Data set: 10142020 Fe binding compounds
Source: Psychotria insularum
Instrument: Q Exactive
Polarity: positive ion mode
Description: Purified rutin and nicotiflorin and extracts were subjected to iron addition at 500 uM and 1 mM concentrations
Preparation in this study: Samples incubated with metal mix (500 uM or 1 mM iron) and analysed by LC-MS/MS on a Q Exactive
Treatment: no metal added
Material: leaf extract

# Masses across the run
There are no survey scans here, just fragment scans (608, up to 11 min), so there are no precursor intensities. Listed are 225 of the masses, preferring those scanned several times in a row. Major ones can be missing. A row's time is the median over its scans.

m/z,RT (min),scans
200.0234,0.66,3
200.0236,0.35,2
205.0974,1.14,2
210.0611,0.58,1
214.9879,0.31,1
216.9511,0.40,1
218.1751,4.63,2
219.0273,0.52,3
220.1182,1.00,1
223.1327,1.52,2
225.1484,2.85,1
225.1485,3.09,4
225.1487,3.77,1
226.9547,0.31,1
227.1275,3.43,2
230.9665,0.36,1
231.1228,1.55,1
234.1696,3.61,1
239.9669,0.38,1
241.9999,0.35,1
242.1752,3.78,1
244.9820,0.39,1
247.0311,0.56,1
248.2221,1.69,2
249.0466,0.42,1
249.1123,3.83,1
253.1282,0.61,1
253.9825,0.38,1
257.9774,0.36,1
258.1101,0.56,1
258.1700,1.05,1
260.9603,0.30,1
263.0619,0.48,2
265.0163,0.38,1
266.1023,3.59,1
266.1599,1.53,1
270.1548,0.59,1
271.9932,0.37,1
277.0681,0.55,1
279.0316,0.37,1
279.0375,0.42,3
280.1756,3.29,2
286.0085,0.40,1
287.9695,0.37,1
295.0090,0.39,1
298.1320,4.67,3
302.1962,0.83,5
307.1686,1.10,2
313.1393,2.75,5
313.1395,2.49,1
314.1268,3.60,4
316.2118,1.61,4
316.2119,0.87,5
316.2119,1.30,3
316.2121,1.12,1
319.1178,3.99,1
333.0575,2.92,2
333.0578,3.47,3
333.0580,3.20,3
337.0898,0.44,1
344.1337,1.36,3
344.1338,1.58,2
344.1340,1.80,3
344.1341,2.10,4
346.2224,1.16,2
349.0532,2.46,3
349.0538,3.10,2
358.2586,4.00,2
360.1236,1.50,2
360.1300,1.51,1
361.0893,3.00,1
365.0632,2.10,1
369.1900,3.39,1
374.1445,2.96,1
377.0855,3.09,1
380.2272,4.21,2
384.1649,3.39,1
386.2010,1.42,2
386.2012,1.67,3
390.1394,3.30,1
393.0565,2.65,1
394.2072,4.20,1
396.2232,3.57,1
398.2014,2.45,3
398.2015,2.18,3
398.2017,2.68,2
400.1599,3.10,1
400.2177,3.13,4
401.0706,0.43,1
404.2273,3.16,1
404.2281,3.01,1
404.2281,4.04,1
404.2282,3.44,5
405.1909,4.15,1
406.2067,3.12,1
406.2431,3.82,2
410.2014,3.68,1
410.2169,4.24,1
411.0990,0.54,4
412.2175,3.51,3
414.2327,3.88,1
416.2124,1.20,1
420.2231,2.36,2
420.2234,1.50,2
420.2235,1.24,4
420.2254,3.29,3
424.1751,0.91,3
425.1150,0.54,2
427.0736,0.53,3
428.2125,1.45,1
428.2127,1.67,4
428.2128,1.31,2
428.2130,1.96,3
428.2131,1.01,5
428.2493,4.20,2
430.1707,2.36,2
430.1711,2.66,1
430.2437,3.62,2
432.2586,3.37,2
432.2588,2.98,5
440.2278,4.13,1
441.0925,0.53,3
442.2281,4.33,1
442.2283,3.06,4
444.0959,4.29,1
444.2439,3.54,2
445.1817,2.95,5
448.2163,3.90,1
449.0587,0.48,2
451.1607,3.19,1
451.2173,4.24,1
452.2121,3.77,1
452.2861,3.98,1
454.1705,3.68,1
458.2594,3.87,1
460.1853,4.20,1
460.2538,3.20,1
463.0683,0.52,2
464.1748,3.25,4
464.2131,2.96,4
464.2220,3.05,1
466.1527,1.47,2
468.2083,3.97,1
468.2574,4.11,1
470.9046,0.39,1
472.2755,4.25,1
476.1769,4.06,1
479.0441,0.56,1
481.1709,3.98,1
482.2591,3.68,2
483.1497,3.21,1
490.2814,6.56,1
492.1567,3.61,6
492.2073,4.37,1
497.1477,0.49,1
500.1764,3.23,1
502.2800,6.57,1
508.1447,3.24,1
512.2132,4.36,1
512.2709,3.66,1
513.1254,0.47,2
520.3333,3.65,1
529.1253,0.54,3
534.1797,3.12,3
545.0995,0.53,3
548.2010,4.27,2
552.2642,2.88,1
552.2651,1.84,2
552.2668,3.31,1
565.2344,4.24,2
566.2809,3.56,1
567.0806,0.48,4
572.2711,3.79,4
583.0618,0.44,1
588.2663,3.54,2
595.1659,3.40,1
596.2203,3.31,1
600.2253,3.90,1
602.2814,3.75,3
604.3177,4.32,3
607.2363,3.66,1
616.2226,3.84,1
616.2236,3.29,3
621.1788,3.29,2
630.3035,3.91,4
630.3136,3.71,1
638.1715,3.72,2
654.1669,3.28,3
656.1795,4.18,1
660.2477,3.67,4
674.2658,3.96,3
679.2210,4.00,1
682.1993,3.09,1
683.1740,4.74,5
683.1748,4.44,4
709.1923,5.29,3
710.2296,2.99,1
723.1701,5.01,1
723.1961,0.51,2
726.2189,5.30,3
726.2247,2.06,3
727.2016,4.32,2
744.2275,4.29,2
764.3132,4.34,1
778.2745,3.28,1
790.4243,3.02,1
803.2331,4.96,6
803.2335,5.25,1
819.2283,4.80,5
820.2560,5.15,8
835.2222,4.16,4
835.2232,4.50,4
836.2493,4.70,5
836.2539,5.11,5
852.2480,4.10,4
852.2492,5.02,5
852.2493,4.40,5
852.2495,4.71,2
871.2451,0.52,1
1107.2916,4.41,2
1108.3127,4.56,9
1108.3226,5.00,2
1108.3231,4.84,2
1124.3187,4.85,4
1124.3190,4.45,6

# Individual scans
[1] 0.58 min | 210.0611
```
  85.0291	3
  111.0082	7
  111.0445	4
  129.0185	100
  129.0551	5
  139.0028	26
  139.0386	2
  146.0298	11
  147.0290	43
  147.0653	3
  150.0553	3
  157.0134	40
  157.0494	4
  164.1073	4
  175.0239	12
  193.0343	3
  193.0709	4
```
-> Level 2: Citric acid | C6H8O7 | [M+NH4]+ | O=C(O)CC(O)(CC(=O)O)C(=O)O. Compound class: Organic acids and derivatives / Carboxylic acids and derivatives.
Peak assignments:
193.0343 C6H9O7+ loss of NH3
175.0239 C6H7O6+ loss of H2O + NH3
157.0134 C6H5O5+ loss of 2 H2O + NH3
147.0290 C5H7O5+ loss of CH5NO2
129.0185 C5H5O4+
111.0082 C5H3O3+

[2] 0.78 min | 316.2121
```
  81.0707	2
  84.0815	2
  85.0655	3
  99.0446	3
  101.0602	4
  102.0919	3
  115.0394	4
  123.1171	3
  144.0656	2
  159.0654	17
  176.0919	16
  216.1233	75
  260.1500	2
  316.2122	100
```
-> [M+H]+ of C16H29NO5; best candidate, uncertain: COC(=O)CCC(=O)OCCN1C(C)(C)CC(O)CC1(C)C.
Ranked candidates for C16H29NO5 [M+H]+:
COC(=O)CCC(=O)OCCN1C(C)(C)CC(O)CC1(C)C 0.66
C=C(CC(=O)OC)OOCCN1C(C)(C)CC(O)CC1(C)C 0.06
COC(=O)CCC(=O)OCCN1C(C)(C)CCC(O)C1(C)C 0.03
other 0.25
Peak assignments:
316.2122 precursor
216.1233 C10H18NO4+ loss of C6H12O
176.0919 C7H14NO4+ loss of C9H16O
159.0654 C7H11O4+ loss of C9H19NO
115.0394 C5H7O3+
101.0602 C5H9O2+

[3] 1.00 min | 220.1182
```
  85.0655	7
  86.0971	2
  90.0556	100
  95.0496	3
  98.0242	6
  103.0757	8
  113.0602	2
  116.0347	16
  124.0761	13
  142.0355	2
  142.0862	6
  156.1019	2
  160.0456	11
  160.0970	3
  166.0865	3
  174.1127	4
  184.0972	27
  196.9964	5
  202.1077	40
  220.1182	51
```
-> Level 2: pantothenic acid | C9H17NO5 | [M+H]+ | CC(C)(CO)C(O)C(=O)NCCC(=O)O. Compound class: Organic oxygen compounds > Organooxygen compounds.
Peak assignments:
220.1182 precursor
202.1077 C9H16NO4+ loss of H2O
184.0972 C9H14NO3+ loss of 2 H2O
174.1127 C8H16NO3+ loss of CH2O2
166.0865 C9H12NO2+ loss of 3 H2O
160.0970 C7H14NO3+ from *CNC(=O)C(O)C(C)(C)CO
156.1019 C8H14NO2+ loss of CH2O2 + H2O
142.0862 C7H12NO2+ loss of C2H6O3
124.0761 C7H10NO+
116.0347 C4H6NO3+ from *C(=O)NCCC(=O)O
113.0602 C6H9O2+ loss of C3H9NO3
103.0757 C5H11O2+ from *C(O)C(C)(C)CO
98.0242 C4H4NO2+
95.0496 C6H7O+
90.0556 C3H8NO2+ loss of C6H10O3
86.0971 C5H12N+ loss of C4H6O5
85.0655 C5H9O+ loss of C4H9NO4

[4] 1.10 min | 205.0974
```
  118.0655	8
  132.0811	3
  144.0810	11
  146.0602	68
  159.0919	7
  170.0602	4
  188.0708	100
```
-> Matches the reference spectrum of Tryptophan. Formula C11H12N2O2, ion [M+H]+, structure NC(Cc1c[nH]c2ccccc12)C(=O)O. Ambiguous: O=C(O)CNCc1c[nH]c2ccccc12 fits too. Compound class: Organoheterocyclic compounds / Indoles and derivatives.
Peak assignments:
188.0708 C11H10NO2+ loss of NH3
170.0602 C11H8NO+ loss of H2O + NH3
159.0919 C10H11N2+ loss of CH2O2
146.0602 C9H8NO+ loss of C2H5NO
144.0810 C10H10N+ loss of CH3NO2
132.0811 C9H10N+ loss of C2H3NO2
118.0655 C8H8N+ loss of C3H5NO2

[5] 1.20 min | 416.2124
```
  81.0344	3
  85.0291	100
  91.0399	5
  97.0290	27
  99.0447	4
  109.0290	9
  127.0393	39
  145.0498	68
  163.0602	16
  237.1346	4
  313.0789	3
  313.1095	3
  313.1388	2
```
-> Tentatively CCCCOC1OC(CO)C(OC2OC(CO)C(O)C(O)C2O)C(O)C1O or a related isomer (C16H30O11, [M+NH4]+).
Ranked candidates for C16H30O11 [M+NH4]+:
CCCCOC1OC(CO)C(OC2OC(CO)C(O)C(O)C2O)C(O)C1O 0.34
other 0.66
Peak assignments:
163.0602 C6H11O5+
145.0498 C6H9O4+
127.0393 C6H7O3+
109.0290 C6H5O2+
99.0447 C5H7O2+
97.0290 C5H5O2+
91.0399 C3H7O3+
85.0291 C4H5O2+

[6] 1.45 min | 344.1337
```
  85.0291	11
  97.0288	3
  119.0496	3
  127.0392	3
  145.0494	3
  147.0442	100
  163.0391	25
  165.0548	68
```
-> Tentatively Coumaroyl Hexoside, O=C(C=Cc1ccc(O)cc1)OC1OC(CO)C(O)C(O)C1O or a related isomer (C15H18O8, [M+NH4]+). Class: Cinnamic acids and derivatives.
Peak assignments:
165.0548 C9H9O3+ loss of C6H13NO5
163.0391 C9H7O3+ loss of C6H15NO5
147.0442 C9H7O2+ loss of C6H15NO6
85.0291 C4H5O2+

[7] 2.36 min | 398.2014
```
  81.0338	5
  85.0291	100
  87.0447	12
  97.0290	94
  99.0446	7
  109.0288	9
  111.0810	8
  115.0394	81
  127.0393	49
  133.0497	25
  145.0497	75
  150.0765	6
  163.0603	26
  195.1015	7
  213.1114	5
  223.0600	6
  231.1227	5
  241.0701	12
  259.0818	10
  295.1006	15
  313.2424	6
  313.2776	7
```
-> Tentatively C=C(C)CCOC1OC(COC2OCC(O)C(O)C2O)C(O)C(O)C1O or a related isomer (C16H28O10, [M+NH4]+). Class: Fatty Acyls.
Ranked candidates for C16H28O10 [M+NH4]+:
C=C(C)CCOC1OC(COC2OCC(O)C(O)C2O)C(O)C(O)C1O 0.08
C=C(C)CCOC1OC(COC2OC(CO)C(O)C2O)C(O)C(O)C1O 0.05
CCC=CCOC1OC(COC2OCC(O)C(O)C2O)C(O)C(O)C1O 0.05
other 0.82
Peak assignments:
231.1227 C11H19O5+ loss of C5H13NO5
195.1015 C11H15O3+
163.0603 C6H11O5+
150.0765 C5H12NO4+
145.0497 C6H9O4+
133.0497 C5H9O4+
127.0393 C6H7O3+
115.0394 C5H7O3+
111.0810 C7H11O+
109.0288 C6H5O2+
99.0446 C5H7O2+
97.0290 C5H5O2+
87.0447 C4H7O2+
85.0291 C4H5O2+
81.0338 C5H5O+

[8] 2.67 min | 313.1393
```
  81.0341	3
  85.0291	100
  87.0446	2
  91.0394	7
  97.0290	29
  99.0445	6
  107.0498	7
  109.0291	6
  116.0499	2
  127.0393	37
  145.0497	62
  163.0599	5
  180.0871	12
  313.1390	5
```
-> Likely Prulaurasin, N#CC(OC1OC(CO)C(O)C(O)C1O)c1ccccc1 or a close isomer (C14H17NO6, [M+NH4]+). Class: Organooxygen compounds.
Peak assignments:
313.1390 precursor
180.0871 C6H14NO5+ loss of C8H7NO
163.0599 C6H11O5+ loss of C8H10N2O
145.0497 C6H9O4+ loss of C8H12N2O2
127.0393 C6H7O3+ loss of C8H14N2O3
109.0291 C6H5O2+
107.0498 C7H7O+
99.0445 C5H7O2+
97.0290 C5H5O2+
91.0394 C3H7O3+
85.0291 C4H5O2+

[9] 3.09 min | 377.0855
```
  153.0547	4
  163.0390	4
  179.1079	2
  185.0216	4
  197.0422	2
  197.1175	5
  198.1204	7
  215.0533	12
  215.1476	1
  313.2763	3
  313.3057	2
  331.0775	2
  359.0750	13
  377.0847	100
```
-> [M+Na]+ of C16H18O9: Chlorogenic Acid, O=C(C=Cc1ccc(O)c(O)c1)OC1CC(O)(C(=O)O)CC(O)C1O, or an isomer much like it. Class: Organooxygen compounds.
Ranked candidates for C16H18O9 [M+Na]+:
Chlorogenic Acid, O=C(C=Cc1ccc(O)c(O)c1)OC1CC(O)(C(=O)O)CC(O)C1O 0.34
Cryptochlorogenic acid, O=C(C=Cc1ccc(O)c(O)c1)OC1C(O)CC(O)(C(=O)O)CC1O 0.08
1-Caffeoylquinic acid, O=C(C=Cc1ccc(O)c(O)c1)OC1(C(=O)O)CC(O)C(O)C(O)C1 0.07
O=C(C=Cc1cccc(O)c1O)OC1CC(O)(C(=O)O)CC(O)C1O 0.04
other 0.47
Peak assignments:
377.0847 precursor
359.0750 C16H16NaO8+ loss of H2O
215.0533 C7H12NaO6+ loss of C9H6O3
197.0422 C7H10NaO5+ loss of C9H8O4
185.0216 C9H6NaO3+ loss of C7H12O6
179.1079 C11H15O2+ loss of C5H3NaO7
163.0390 C9H7O3+
153.0547 C8H9O3+

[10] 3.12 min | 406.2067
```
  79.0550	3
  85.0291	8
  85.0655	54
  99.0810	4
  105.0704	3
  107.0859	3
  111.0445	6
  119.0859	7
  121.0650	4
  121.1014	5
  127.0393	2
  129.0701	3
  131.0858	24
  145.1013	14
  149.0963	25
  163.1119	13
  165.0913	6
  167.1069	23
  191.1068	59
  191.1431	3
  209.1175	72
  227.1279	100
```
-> Neutral formula C18H28O9 ([M+NH4]+); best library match 12:4+3O fatty acyl hexoside, SMILES O=C(O)CC1CCC(=O)C1CC=CCCOC1OC(CO)C(O)C(O)C1O. Stereochemistry is not determined. (Fatty Acyls).
Peak assignments:
227.1279 C12H19O4+ loss of C6H13NO5
209.1175 C12H17O3+ loss of C6H15NO6
191.1068 C12H15O2+
167.1069 C10H15O2+
165.0913 C10H13O2+
163.1119 C11H15O+
149.0963 C10H13O+
145.1013 C11H13+
131.0858 C10H11+
129.0701 C10H9+
121.1014 C9H13+
121.0650 C8H9O+
119.0859 C9H11+
111.0445 C6H7O2+
107.0859 C8H11+
105.0704 C8H9+
99.0810 C6H11O+
85.0655 C5H9O+
85.0291 C4H5O2+
79.0550 C6H7+

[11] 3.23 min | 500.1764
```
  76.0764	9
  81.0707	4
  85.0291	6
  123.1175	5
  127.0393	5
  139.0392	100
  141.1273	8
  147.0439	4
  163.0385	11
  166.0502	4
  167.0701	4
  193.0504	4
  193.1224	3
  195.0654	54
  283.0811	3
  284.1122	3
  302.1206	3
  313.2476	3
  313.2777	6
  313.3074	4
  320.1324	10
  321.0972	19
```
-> Tentatively 4'-Methylgallocatechin 3'-O-.beta.-glucopyranoside, COc1c(O)cc(C2Oc3cc(O)cc(O)c3CC2O)cc1OC1OC(CO)C(O)C(O)C1O or a related isomer (C22H26O12, [M+NH4]+). Class: Flavonoids.
Peak assignments:
321.0972 C16H17O7+ loss of C6H13NO5
195.0654 C10H11O4+
163.0385 C9H7O3+
147.0439 C9H7O2+
141.1273 C9H17O+
139.0392 C7H7O3+
127.0393 C6H7O3+
123.1175 C9H15+
85.0291 C4H5O2+

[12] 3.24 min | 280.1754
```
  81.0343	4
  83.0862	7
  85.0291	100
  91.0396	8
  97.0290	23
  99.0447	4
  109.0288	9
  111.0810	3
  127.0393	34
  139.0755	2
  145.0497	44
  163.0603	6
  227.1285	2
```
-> Tentatively CCC=CCCOC1OC(CO)C(O)C(O)C1O or a related isomer (C12H22O6, [M+NH4]+).
Peak assignments:
163.0603 C6H11O5+ loss of C6H15NO
145.0497 C6H9O4+
127.0393 C6H7O3+
109.0288 C6H5O2+
99.0447 C5H7O2+
97.0290 C5H5O2+
91.0396 C3H7O3+ loss of C9H19NO3
85.0291 C4H5O2+
83.0862 C6H11+ loss of C6H15NO6
81.0343 C5H5O+

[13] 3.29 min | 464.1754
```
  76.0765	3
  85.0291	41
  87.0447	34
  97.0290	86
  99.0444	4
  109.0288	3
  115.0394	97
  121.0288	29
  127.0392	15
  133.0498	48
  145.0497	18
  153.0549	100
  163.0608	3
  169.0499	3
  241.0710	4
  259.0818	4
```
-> C19H26O12, [M+NH4]+: Gaultherin or an isomer (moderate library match). COC(=O)c1ccccc1OC1OC(COC2OCC(O)C(O)C2O)C(O)C(O)C1O. Class: Organooxygen compounds.
Peak assignments:
259.0818 C11H15O7+
241.0710 C11H13O6+
163.0608 C6H11O5+
153.0549 C8H9O3+
145.0497 C6H9O4+
133.0498 C5H9O4+
127.0392 C6H7O3+
121.0288 C7H5O2+
115.0394 C5H7O3+
109.0288 C6H5O2+
99.0444 C5H7O2+
97.0290 C5H5O2+
87.0447 C4H7O2+
85.0291 C4H5O2+

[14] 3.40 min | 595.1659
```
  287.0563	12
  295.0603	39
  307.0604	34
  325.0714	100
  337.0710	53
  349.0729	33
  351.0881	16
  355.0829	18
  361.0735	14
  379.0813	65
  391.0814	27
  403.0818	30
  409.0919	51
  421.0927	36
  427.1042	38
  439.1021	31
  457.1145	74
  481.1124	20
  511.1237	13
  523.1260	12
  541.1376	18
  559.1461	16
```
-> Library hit: Vicenin 2; C27H30O15; [M+H]+; O=c1cc(-c2ccc(O)cc2)oc2c(C3OC(CO)C(O)C(O)C3O)c(O)c(C3OC(CO)C(O)C(O)C3O)c(O)c12. Alternative with the same formula: 5,7-dihydroxy-3-(4-hydroxyphenyl)-6,8-bis[3,4,5-trihydroxy-6-(hydroxymethyl)oxan-2-yl]chromen-4-one (O=c1c(-c2ccc(O)cc2)coc2c(C3OC(CO)C(O)C(O)C3O)c(O)c(C3OC(CO)C(O)C(O)C3O)c(O)c12). Belongs to Flavonoids.
Peak assignments:
559.1461 C27H27O13+ loss of 2 H2O
541.1376 C27H25O12+ loss of 3 H2O
523.1260 C27H23O11+
511.1237 C26H23O11+
481.1124 C25H21O10+
457.1145 C23H21O10+ loss of C4H10O5
427.1042 C22H19O9+ loss of C5H12O6
355.0829 C19H15O7+
337.0710 C19H13O6+
325.0714 C18H13O6+
307.0604 C18H11O5+
295.0603 C17H11O5+
287.0563 C15H11O6+

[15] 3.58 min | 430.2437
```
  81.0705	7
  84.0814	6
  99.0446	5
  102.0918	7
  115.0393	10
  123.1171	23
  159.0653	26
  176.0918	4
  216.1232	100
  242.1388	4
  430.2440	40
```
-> [M+H]+ of C21H35NO8, probably COC(=O)CCC(=O)OCCN1C(C)(C)CC(OC(=O)CCC(=O)OC)CC1(C)C. Class: Carboxylic acids and derivatives.
Ranked candidates for C21H35NO8 [M+H]+:
COC(=O)CCC(=O)OCCN1C(C)(C)CC(OC(=O)CCC(=O)OC)CC1(C)C 0.78
other 0.22
Peak assignments:
430.2440 precursor
242.1388 C12H20NO4+ loss of C9H16O4
216.1232 C10H18NO4+
159.0653 C7H11O4+ from *CCOC(=O)CCC(=O)OC
123.1171 C9H15+
115.0393 C5H7O3+ from *C(=O)CCC(=O)OC
102.0918 C5H12NO+
99.0446 C5H7O2+
84.0814 C5H10N+ tetrahydropyridinium (piperidine type)
81.0705 C6H9+

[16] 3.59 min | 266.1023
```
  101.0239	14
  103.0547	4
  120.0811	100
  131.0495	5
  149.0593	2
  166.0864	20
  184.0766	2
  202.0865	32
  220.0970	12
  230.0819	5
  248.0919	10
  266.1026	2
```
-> [M+H]+ of C13H15NO5, probably N-succinyl-phenylalanine, O=C(O)CCC(=O)NC(Cc1ccccc1)C(=O)O. Class: Carboxylic acids and derivatives.
Ranked candidates for C13H15NO5 [M+H]+:
N-succinyl-phenylalanine, O=C(O)CCC(=O)NC(Cc1ccccc1)C(=O)O 0.74
other 0.26
Peak assignments:
266.1026 precursor
248.0919 C13H14NO4+ loss of H2O
230.0819 C13H12NO3+ loss of 2 H2O
220.0970 C12H14NO3+ loss of CH2O2
202.0865 C12H12NO2+ loss of CH2O2 + H2O
166.0864 C9H12NO2+ from *NC(Cc1ccccc1)C(=O)O
131.0495 C9H7O+ loss of C4H9NO4
120.0811 C8H10N+ phenylalanine immonium
101.0239 C4H5O3+ from *C(=O)CCC(=O)O

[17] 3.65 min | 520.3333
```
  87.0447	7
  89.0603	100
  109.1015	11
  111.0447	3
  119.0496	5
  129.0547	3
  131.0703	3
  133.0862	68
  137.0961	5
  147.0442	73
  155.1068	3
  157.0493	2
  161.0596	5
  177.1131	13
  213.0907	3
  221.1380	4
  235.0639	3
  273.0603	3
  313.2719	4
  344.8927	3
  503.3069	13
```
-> Best structure, with high confidence: undecaethylene glycol, OCCOCCOCCOCCOCCOCCOCCOCCOCCOCCOCCO (C22H46O12, [M+NH4]+). Class: Organooxygen compounds.
Ranked candidates for C22H46O12 [M+NH4]+:
undecaethylene glycol, OCCOCCOCCOCCOCCOCCOCCOCCOCCOCCOCCO 0.91
other 0.09
Peak assignments:
503.3069 C22H47O12+ loss of NH3
177.1131 C8H17O4+ from *CCOCCOCCOCCO
161.0596 C10H9O2+
147.0442 C9H7O2+
137.0961 C9H13O+
133.0862 C6H13O3+ from *CCOCCOCCO
119.0496 C8H7O+
109.1015 C8H13+
89.0603 C4H9O2+ from *CCOCCO
87.0447 C4H7O2+

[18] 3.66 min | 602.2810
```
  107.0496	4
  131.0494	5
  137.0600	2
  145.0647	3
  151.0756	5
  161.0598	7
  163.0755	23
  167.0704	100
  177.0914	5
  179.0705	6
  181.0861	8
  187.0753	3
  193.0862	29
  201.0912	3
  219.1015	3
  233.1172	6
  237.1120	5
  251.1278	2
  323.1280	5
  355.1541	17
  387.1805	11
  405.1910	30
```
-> Tentatively COc1cc(CC(CO)C(COC2OC(CO)C(O)C(O)C2O)Cc2cc(OC)c(O)c(OC)c2)cc(OC)c1O or a related isomer (C28H40O13, [M+NH4]+). Class: Lignan glycosides.
Ranked candidates for C28H40O13 [M+NH4]+:
COc1cc(CC(CO)C(COC2OC(CO)C(O)C(O)C2O)Cc2cc(OC)c(O)c(OC)c2)cc(OC)c1O 0.23
COCC(Cc1cc(OC)c(O)c(OC)c1)C(COC1OC(CO)C(O)C(O)C1O)Cc1cc(O)c(O)c(OC)c1 0.04
COc1cc(CC(CO)C(CO)Cc2cc(OC)c(OC3OC(CO)C(O)C(O)C3O)c(OC)c2)cc(OC)c1O 0.03
other 0.70
Peak assignments:
405.1910 C22H29O7+ loss of C6H15NO6
323.1280 C20H19O4+
237.1120 C13H17O4+
233.1172 C14H17O3+
193.0862 C11H13O3+
181.0861 C10H13O3+
179.0705 C10H11O3+
177.0914 C11H13O2+
167.0704 C9H11O3+
163.0755 C10H11O2+
161.0598 C10H9O2+
151.0756 C9H11O2+
131.0494 C9H7O+

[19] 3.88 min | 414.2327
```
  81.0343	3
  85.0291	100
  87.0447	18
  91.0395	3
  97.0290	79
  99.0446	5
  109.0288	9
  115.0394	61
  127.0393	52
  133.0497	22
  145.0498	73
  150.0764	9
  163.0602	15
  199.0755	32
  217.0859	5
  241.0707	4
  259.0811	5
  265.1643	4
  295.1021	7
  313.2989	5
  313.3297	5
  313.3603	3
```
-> Tentatively hexyl 6-O-pentopyranosylhexopyranoside, CCCCCCOC1OC(COC2OCC(O)C(O)C2O)C(O)C(O)C1O or a related isomer (C17H32O10, [M+NH4]+). Class: Fatty Acyls.
Ranked candidates for C17H32O10 [M+NH4]+:
hexyl 6-O-pentopyranosylhexopyranoside, CCCCCCOC1OC(COC2OCC(O)C(O)C2O)C(O)C(O)C1O 0.42
1-Hexanol arabinosylglucoside, CCCCCCOC1OC(COC2OC(CO)C(O)C2O)C(O)C(O)C1O 0.09
other 0.49
Peak assignments:
265.1643 C12H25O6+ loss of C5H11NO4
217.0859 C13H13O3+
199.0755 C13H11O2+
163.0602 C6H11O5+
150.0764 C5H12NO4+
145.0498 C6H9O4+
133.0497 C5H9O4+
127.0393 C6H7O3+
115.0394 C5H7O3+
109.0288 C6H5O2+
99.0446 C5H7O2+
97.0290 C5H5O2+
87.0447 C4H7O2+
85.0291 C4H5O2+

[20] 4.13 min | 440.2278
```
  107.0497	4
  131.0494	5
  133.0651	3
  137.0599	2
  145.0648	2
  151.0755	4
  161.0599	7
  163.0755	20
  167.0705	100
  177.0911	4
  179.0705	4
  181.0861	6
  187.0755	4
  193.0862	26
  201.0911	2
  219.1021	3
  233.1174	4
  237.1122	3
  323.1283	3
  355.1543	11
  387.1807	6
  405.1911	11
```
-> [M+NH4]+ of C22H30O8; best candidate, uncertain: 5,5'-Dimethoxysecoisolariciresinol, COc1cc(CC(CO)C(CO)Cc2cc(OC)c(O)c(OC)c2)cc(OC)c1O. Class: Dibenzylbutane lignans.
Ranked candidates for C22H30O8 [M+NH4]+:
5,5'-Dimethoxysecoisolariciresinol, COc1cc(CC(CO)C(CO)Cc2cc(OC)c(O)c(OC)c2)cc(OC)c1O 0.54
other 0.46
Peak assignments:
405.1911 C22H29O7+ loss of H2O + NH3
387.1807 C22H27O6+ loss of 2 H2O + NH3
355.1543 C21H23O5+
193.0862 C11H13O3+
181.0861 C10H13O3+
179.0705 C10H11O3+
177.0911 C11H13O2+
167.0705 C9H11O3+
163.0755 C10H11O2+
161.0599 C10H9O2+
151.0755 C9H11O2+
131.0494 C9H7O+

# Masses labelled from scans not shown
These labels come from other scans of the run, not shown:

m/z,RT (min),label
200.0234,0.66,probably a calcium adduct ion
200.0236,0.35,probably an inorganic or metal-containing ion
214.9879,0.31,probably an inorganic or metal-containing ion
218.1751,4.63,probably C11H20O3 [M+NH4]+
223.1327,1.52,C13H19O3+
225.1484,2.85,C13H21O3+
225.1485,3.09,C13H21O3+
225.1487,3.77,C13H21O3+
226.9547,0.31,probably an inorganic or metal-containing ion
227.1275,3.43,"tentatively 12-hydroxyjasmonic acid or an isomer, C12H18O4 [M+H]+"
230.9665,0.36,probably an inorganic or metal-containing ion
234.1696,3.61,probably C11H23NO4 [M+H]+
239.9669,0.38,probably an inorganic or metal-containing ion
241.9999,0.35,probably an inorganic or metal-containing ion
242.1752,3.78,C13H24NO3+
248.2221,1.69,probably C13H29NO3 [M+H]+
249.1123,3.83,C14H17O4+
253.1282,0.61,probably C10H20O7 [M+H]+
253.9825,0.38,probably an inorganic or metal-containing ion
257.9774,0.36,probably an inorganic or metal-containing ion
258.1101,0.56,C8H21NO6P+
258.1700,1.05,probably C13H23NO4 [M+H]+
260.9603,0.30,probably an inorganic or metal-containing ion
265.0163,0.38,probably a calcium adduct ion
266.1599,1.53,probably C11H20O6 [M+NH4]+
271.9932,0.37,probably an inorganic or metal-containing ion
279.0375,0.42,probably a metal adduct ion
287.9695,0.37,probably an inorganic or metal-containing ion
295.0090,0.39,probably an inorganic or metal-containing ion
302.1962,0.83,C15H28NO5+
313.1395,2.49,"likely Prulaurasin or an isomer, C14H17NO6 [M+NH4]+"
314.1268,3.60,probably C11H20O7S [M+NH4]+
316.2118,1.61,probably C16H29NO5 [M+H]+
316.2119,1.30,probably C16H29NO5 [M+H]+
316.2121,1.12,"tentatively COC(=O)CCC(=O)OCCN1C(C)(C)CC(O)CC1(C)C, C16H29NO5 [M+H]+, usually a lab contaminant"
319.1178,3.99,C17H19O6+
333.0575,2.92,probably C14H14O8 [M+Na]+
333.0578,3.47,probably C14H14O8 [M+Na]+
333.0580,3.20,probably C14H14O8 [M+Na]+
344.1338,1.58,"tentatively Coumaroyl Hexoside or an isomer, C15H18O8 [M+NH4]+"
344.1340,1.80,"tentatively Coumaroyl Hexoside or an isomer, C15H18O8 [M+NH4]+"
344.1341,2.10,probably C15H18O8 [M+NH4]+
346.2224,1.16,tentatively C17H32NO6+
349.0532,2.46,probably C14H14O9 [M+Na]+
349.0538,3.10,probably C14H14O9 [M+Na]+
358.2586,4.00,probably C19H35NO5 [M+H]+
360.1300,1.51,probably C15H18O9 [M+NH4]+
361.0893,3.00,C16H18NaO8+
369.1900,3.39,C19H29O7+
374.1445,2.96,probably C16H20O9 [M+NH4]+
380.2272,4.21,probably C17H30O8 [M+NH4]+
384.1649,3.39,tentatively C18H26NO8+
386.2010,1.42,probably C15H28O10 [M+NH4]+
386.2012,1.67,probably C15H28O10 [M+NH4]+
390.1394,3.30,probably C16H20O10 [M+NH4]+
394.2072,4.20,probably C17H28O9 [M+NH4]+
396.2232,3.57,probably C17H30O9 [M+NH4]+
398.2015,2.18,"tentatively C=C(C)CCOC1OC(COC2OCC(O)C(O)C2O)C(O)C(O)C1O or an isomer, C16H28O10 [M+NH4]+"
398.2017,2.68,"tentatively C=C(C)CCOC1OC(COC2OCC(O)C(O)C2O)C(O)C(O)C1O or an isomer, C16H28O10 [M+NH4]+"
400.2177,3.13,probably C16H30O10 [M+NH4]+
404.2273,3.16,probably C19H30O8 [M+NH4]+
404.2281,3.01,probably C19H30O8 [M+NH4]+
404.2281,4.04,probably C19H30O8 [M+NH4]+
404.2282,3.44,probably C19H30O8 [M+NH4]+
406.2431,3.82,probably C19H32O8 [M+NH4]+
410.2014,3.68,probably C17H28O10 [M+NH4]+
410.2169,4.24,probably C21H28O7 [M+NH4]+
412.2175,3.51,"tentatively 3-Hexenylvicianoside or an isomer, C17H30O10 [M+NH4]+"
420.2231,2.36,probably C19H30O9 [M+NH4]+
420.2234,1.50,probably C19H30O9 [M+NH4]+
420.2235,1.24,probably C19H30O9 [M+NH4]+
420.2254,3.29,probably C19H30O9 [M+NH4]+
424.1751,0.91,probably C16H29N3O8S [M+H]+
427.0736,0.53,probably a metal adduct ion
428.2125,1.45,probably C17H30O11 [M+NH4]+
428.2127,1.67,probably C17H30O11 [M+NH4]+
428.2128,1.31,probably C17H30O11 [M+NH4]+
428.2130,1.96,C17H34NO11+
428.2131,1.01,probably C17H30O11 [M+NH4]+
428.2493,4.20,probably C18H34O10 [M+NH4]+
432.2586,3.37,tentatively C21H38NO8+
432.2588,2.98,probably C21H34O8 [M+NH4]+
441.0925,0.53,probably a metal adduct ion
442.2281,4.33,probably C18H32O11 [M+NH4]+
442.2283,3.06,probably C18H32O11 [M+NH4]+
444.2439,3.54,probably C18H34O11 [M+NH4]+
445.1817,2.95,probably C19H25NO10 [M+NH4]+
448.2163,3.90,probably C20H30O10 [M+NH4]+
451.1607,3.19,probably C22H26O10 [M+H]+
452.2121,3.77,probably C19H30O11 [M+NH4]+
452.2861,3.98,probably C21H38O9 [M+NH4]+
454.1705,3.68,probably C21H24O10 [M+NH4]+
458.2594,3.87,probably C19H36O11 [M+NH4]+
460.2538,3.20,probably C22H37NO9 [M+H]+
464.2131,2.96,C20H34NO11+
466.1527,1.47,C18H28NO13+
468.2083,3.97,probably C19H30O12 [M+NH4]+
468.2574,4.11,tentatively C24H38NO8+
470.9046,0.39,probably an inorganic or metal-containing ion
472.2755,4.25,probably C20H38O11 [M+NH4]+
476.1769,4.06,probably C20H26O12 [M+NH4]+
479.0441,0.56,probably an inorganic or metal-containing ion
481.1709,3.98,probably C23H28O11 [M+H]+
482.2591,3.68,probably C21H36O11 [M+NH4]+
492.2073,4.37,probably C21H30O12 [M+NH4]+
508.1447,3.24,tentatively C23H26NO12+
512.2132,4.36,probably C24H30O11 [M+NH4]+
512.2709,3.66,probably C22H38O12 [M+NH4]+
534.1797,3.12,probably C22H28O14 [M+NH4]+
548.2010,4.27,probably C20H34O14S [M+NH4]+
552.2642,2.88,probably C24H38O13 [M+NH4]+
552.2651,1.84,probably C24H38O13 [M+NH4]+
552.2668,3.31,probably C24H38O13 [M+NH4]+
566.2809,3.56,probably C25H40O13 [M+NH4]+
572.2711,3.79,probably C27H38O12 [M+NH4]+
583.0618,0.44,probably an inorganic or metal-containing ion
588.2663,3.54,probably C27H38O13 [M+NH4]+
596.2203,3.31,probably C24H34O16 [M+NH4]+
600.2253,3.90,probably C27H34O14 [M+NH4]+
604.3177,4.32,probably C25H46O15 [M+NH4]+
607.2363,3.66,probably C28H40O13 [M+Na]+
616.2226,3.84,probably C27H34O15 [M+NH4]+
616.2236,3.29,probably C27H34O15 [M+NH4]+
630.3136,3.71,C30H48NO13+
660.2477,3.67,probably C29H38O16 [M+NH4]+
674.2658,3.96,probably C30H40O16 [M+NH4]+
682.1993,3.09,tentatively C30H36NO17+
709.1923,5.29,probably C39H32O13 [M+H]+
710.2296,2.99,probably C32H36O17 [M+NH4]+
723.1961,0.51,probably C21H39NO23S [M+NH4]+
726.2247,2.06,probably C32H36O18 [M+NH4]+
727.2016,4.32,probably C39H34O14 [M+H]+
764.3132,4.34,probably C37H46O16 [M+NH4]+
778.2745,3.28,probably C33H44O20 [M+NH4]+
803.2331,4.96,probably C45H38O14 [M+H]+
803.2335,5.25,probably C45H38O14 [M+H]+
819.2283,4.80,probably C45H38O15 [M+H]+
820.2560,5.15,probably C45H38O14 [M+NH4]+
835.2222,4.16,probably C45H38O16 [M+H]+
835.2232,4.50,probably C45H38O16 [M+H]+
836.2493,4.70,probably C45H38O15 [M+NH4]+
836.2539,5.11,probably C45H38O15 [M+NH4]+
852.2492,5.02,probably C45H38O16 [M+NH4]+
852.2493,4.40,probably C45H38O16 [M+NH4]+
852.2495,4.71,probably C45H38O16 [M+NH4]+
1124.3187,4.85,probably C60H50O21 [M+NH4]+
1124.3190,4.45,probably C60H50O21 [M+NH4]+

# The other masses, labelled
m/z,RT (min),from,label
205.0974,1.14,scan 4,"putatively Tryptophan or an isomer, C11H12N2O2 [M+H]+"
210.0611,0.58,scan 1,"putatively Citric acid, C6H8O7 [M+NH4]+"
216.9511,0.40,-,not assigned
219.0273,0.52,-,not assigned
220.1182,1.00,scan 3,"putatively pantothenic acid, C9H17NO5 [M+H]+"
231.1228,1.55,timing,probably [M+H-H2O]+ of the molecule that gives 266.1599 (C11H20O6)
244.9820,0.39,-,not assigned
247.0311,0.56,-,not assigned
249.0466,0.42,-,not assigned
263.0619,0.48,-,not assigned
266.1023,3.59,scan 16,"likely N-succinyl-phenylalanine, C13H15NO5 [M+H]+"
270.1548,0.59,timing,probably [M+NH4]+ of the molecule that gives 253.1282 (C10H20O7)
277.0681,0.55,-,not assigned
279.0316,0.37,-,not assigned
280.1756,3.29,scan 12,"tentatively CCC=CCCOC1OC(CO)C(O)C(O)C1O or an isomer, C12H22O6 [M+NH4]+"
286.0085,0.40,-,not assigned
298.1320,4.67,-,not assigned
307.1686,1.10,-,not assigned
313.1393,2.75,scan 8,"likely Prulaurasin or an isomer, C14H17NO6 [M+NH4]+"
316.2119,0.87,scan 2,"tentatively COC(=O)CCC(=O)OCCN1C(C)(C)CC(O)CC1(C)C, C16H29NO5 [M+H]+, usually a lab contaminant"
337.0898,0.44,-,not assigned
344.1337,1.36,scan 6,"tentatively Coumaroyl Hexoside or an isomer, C15H18O8 [M+NH4]+"
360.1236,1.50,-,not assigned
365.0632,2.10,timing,probably [M+K]+ of the molecule that gives 344.1341 (C15H18O8)
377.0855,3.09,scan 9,"Chlorogenic Acid or an isomer, C16H18O9 [M+Na]+"
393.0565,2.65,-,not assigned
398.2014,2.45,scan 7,"tentatively C=C(C)CCOC1OC(COC2OCC(O)C(O)C2O)C(O)C(O)C1O or an isomer, C16H28O10 [M+NH4]+"
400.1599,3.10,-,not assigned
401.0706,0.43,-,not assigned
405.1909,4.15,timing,"probably [M+H-H2O]+ of the molecule that gives 440.2278 (tentatively 5,5'-Dimethoxysecoisolariciresinol)"
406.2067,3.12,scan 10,"putatively 12:4+3O fatty acyl hexoside or an isomer, C18H28O9 [M+NH4]+"
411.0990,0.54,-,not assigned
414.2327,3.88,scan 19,"tentatively hexyl 6-O-pentopyranosylhexopyranoside or an isomer, C17H32O10 [M+NH4]+"
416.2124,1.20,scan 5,"tentatively CCCCOC1OC(CO)C(OC2OC(CO)C(O)C(O)C2O)C(O)C1O or an isomer, C16H30O11 [M+NH4]+"
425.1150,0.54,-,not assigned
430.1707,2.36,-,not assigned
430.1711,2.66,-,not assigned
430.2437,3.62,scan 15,"likely COC(=O)CCC(=O)OCCN1C(C)(C)CC(OC(=O)CCC(=O)OC)CC1(C)C, C21H35NO8 [M+H]+, usually a lab contaminant"
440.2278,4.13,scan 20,"tentatively 5,5'-Dimethoxysecoisolariciresinol, C22H30O8 [M+NH4]+"
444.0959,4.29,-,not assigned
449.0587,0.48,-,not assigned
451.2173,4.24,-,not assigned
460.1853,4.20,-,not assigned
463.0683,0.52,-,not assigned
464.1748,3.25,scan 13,"tentatively Gaultherin or an isomer, C19H26O12 [M+NH4]+"
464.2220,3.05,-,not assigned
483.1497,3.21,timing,probably [M+H]+ of the molecule that gives 500.1764 (C22H26O12)
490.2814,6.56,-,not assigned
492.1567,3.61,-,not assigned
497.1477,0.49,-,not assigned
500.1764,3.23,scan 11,"tentatively 4'-Methylgallocatechin 3'-O-.beta.-glucopyranoside or an isomer, C22H26O12 [M+NH4]+"
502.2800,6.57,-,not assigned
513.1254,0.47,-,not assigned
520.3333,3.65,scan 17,"undecaethylene glycol, C22H46O12 [M+NH4]+, usually a lab contaminant"
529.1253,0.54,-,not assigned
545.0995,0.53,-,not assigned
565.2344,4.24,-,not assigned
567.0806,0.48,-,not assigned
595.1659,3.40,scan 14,"putatively Vicenin 2 or an isomer, C27H30O15 [M+H]+"
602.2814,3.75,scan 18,"tentatively COc1cc(CC(CO)C(COC2OC(CO)C(O)C(O)C2O)Cc2cc(OC)c(O)c(OC)c2)cc(OC)c1O or an isomer, C28H40O13 [M+NH4]+"
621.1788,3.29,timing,probably [M+Na]+ of the molecule that gives 616.2236 (C27H34O15)
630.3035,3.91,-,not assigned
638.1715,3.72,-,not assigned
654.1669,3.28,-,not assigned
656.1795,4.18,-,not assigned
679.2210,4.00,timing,probably [M+Na]+ of the molecule that gives 674.2658 (C30H40O16)
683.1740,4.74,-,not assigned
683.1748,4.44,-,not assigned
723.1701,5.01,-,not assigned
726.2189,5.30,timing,probably [M+NH4]+ of the molecule that gives 709.1923 (C39H32O13)
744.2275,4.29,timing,probably [M+NH4]+ of the molecule that gives 727.2016 (C39H34O14)
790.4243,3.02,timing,probably [2M+NH4]+ of the molecule that gives 404.2281 (C19H30O8)
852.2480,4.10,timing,probably [M+NH4]+ of the molecule that gives 835.2222 (C45H38O16)
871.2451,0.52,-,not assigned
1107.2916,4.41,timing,probably [M+H]+ of the molecule that gives 1124.3190 (C60H50O21)
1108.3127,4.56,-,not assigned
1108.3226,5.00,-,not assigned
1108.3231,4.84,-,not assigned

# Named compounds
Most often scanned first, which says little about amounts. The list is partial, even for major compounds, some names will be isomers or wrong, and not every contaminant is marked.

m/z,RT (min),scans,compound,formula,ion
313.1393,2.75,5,likely Prulaurasin or an isomer,C14H17NO6,[M+NH4]+
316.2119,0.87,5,"tentatively COC(=O)CCC(=O)OCCN1C(C)(C)CC(O)CC1(C)C, usually a lab contaminant",C16H29NO5,[M+H]+
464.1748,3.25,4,tentatively Gaultherin or an isomer,C19H26O12,[M+NH4]+
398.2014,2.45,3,tentatively C=C(C)CCOC1OC(COC2OCC(O)C(O)C2O)C(O)C(O)C1O or an isomer,C16H28O10,[M+NH4]+
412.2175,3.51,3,tentatively 3-Hexenylvicianoside or an isomer,C17H30O10,[M+NH4]+
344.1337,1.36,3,tentatively Coumaroyl Hexoside or an isomer,C15H18O8,[M+NH4]+
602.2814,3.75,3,tentatively COc1cc(CC(CO)C(COC2OC(CO)C(O)C(O)C2O)Cc2cc(OC)c(O)c(OC)c2)cc(OC)c1O or an isomer,C28H40O13,[M+NH4]+
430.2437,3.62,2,"likely COC(=O)CCC(=O)OCCN1C(C)(C)CC(OC(=O)CCC(=O)OC)CC1(C)C, usually a lab contaminant",C21H35NO8,[M+H]+
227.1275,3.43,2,tentatively 12-hydroxyjasmonic acid or an isomer,C12H18O4,[M+H]+
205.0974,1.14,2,putatively Tryptophan or an isomer,C11H12N2O2,[M+H]+
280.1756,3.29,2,tentatively CCC=CCCOC1OC(CO)C(O)C(O)C1O or an isomer,C12H22O6,[M+NH4]+
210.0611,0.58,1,putatively Citric acid,C6H8O7,[M+NH4]+
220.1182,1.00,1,putatively pantothenic acid,C9H17NO5,[M+H]+
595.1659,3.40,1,putatively Vicenin 2 or an isomer,C27H30O15,[M+H]+
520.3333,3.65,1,"undecaethylene glycol, usually a lab contaminant",C22H46O12,[M+NH4]+
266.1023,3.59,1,likely N-succinyl-phenylalanine,C13H15NO5,[M+H]+
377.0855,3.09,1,Chlorogenic Acid or an isomer,C16H18O9,[M+Na]+
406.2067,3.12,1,putatively 12:4+3O fatty acyl hexoside or an isomer,C18H28O9,[M+NH4]+
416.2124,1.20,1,tentatively CCCCOC1OC(CO)C(OC2OC(CO)C(O)C(O)C2O)C(O)C1O or an isomer,C16H30O11,[M+NH4]+
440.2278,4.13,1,"tentatively 5,5'-Dimethoxysecoisolariciresinol",C22H30O8,[M+NH4]+
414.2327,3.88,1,tentatively hexyl 6-O-pentopyranosylhexopyranoside or an isomer,C17H32O10,[M+NH4]+
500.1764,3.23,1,tentatively 4'-Methylgallocatechin 3'-O-.beta.-glucopyranoside or an isomer,C22H26O12,[M+NH4]+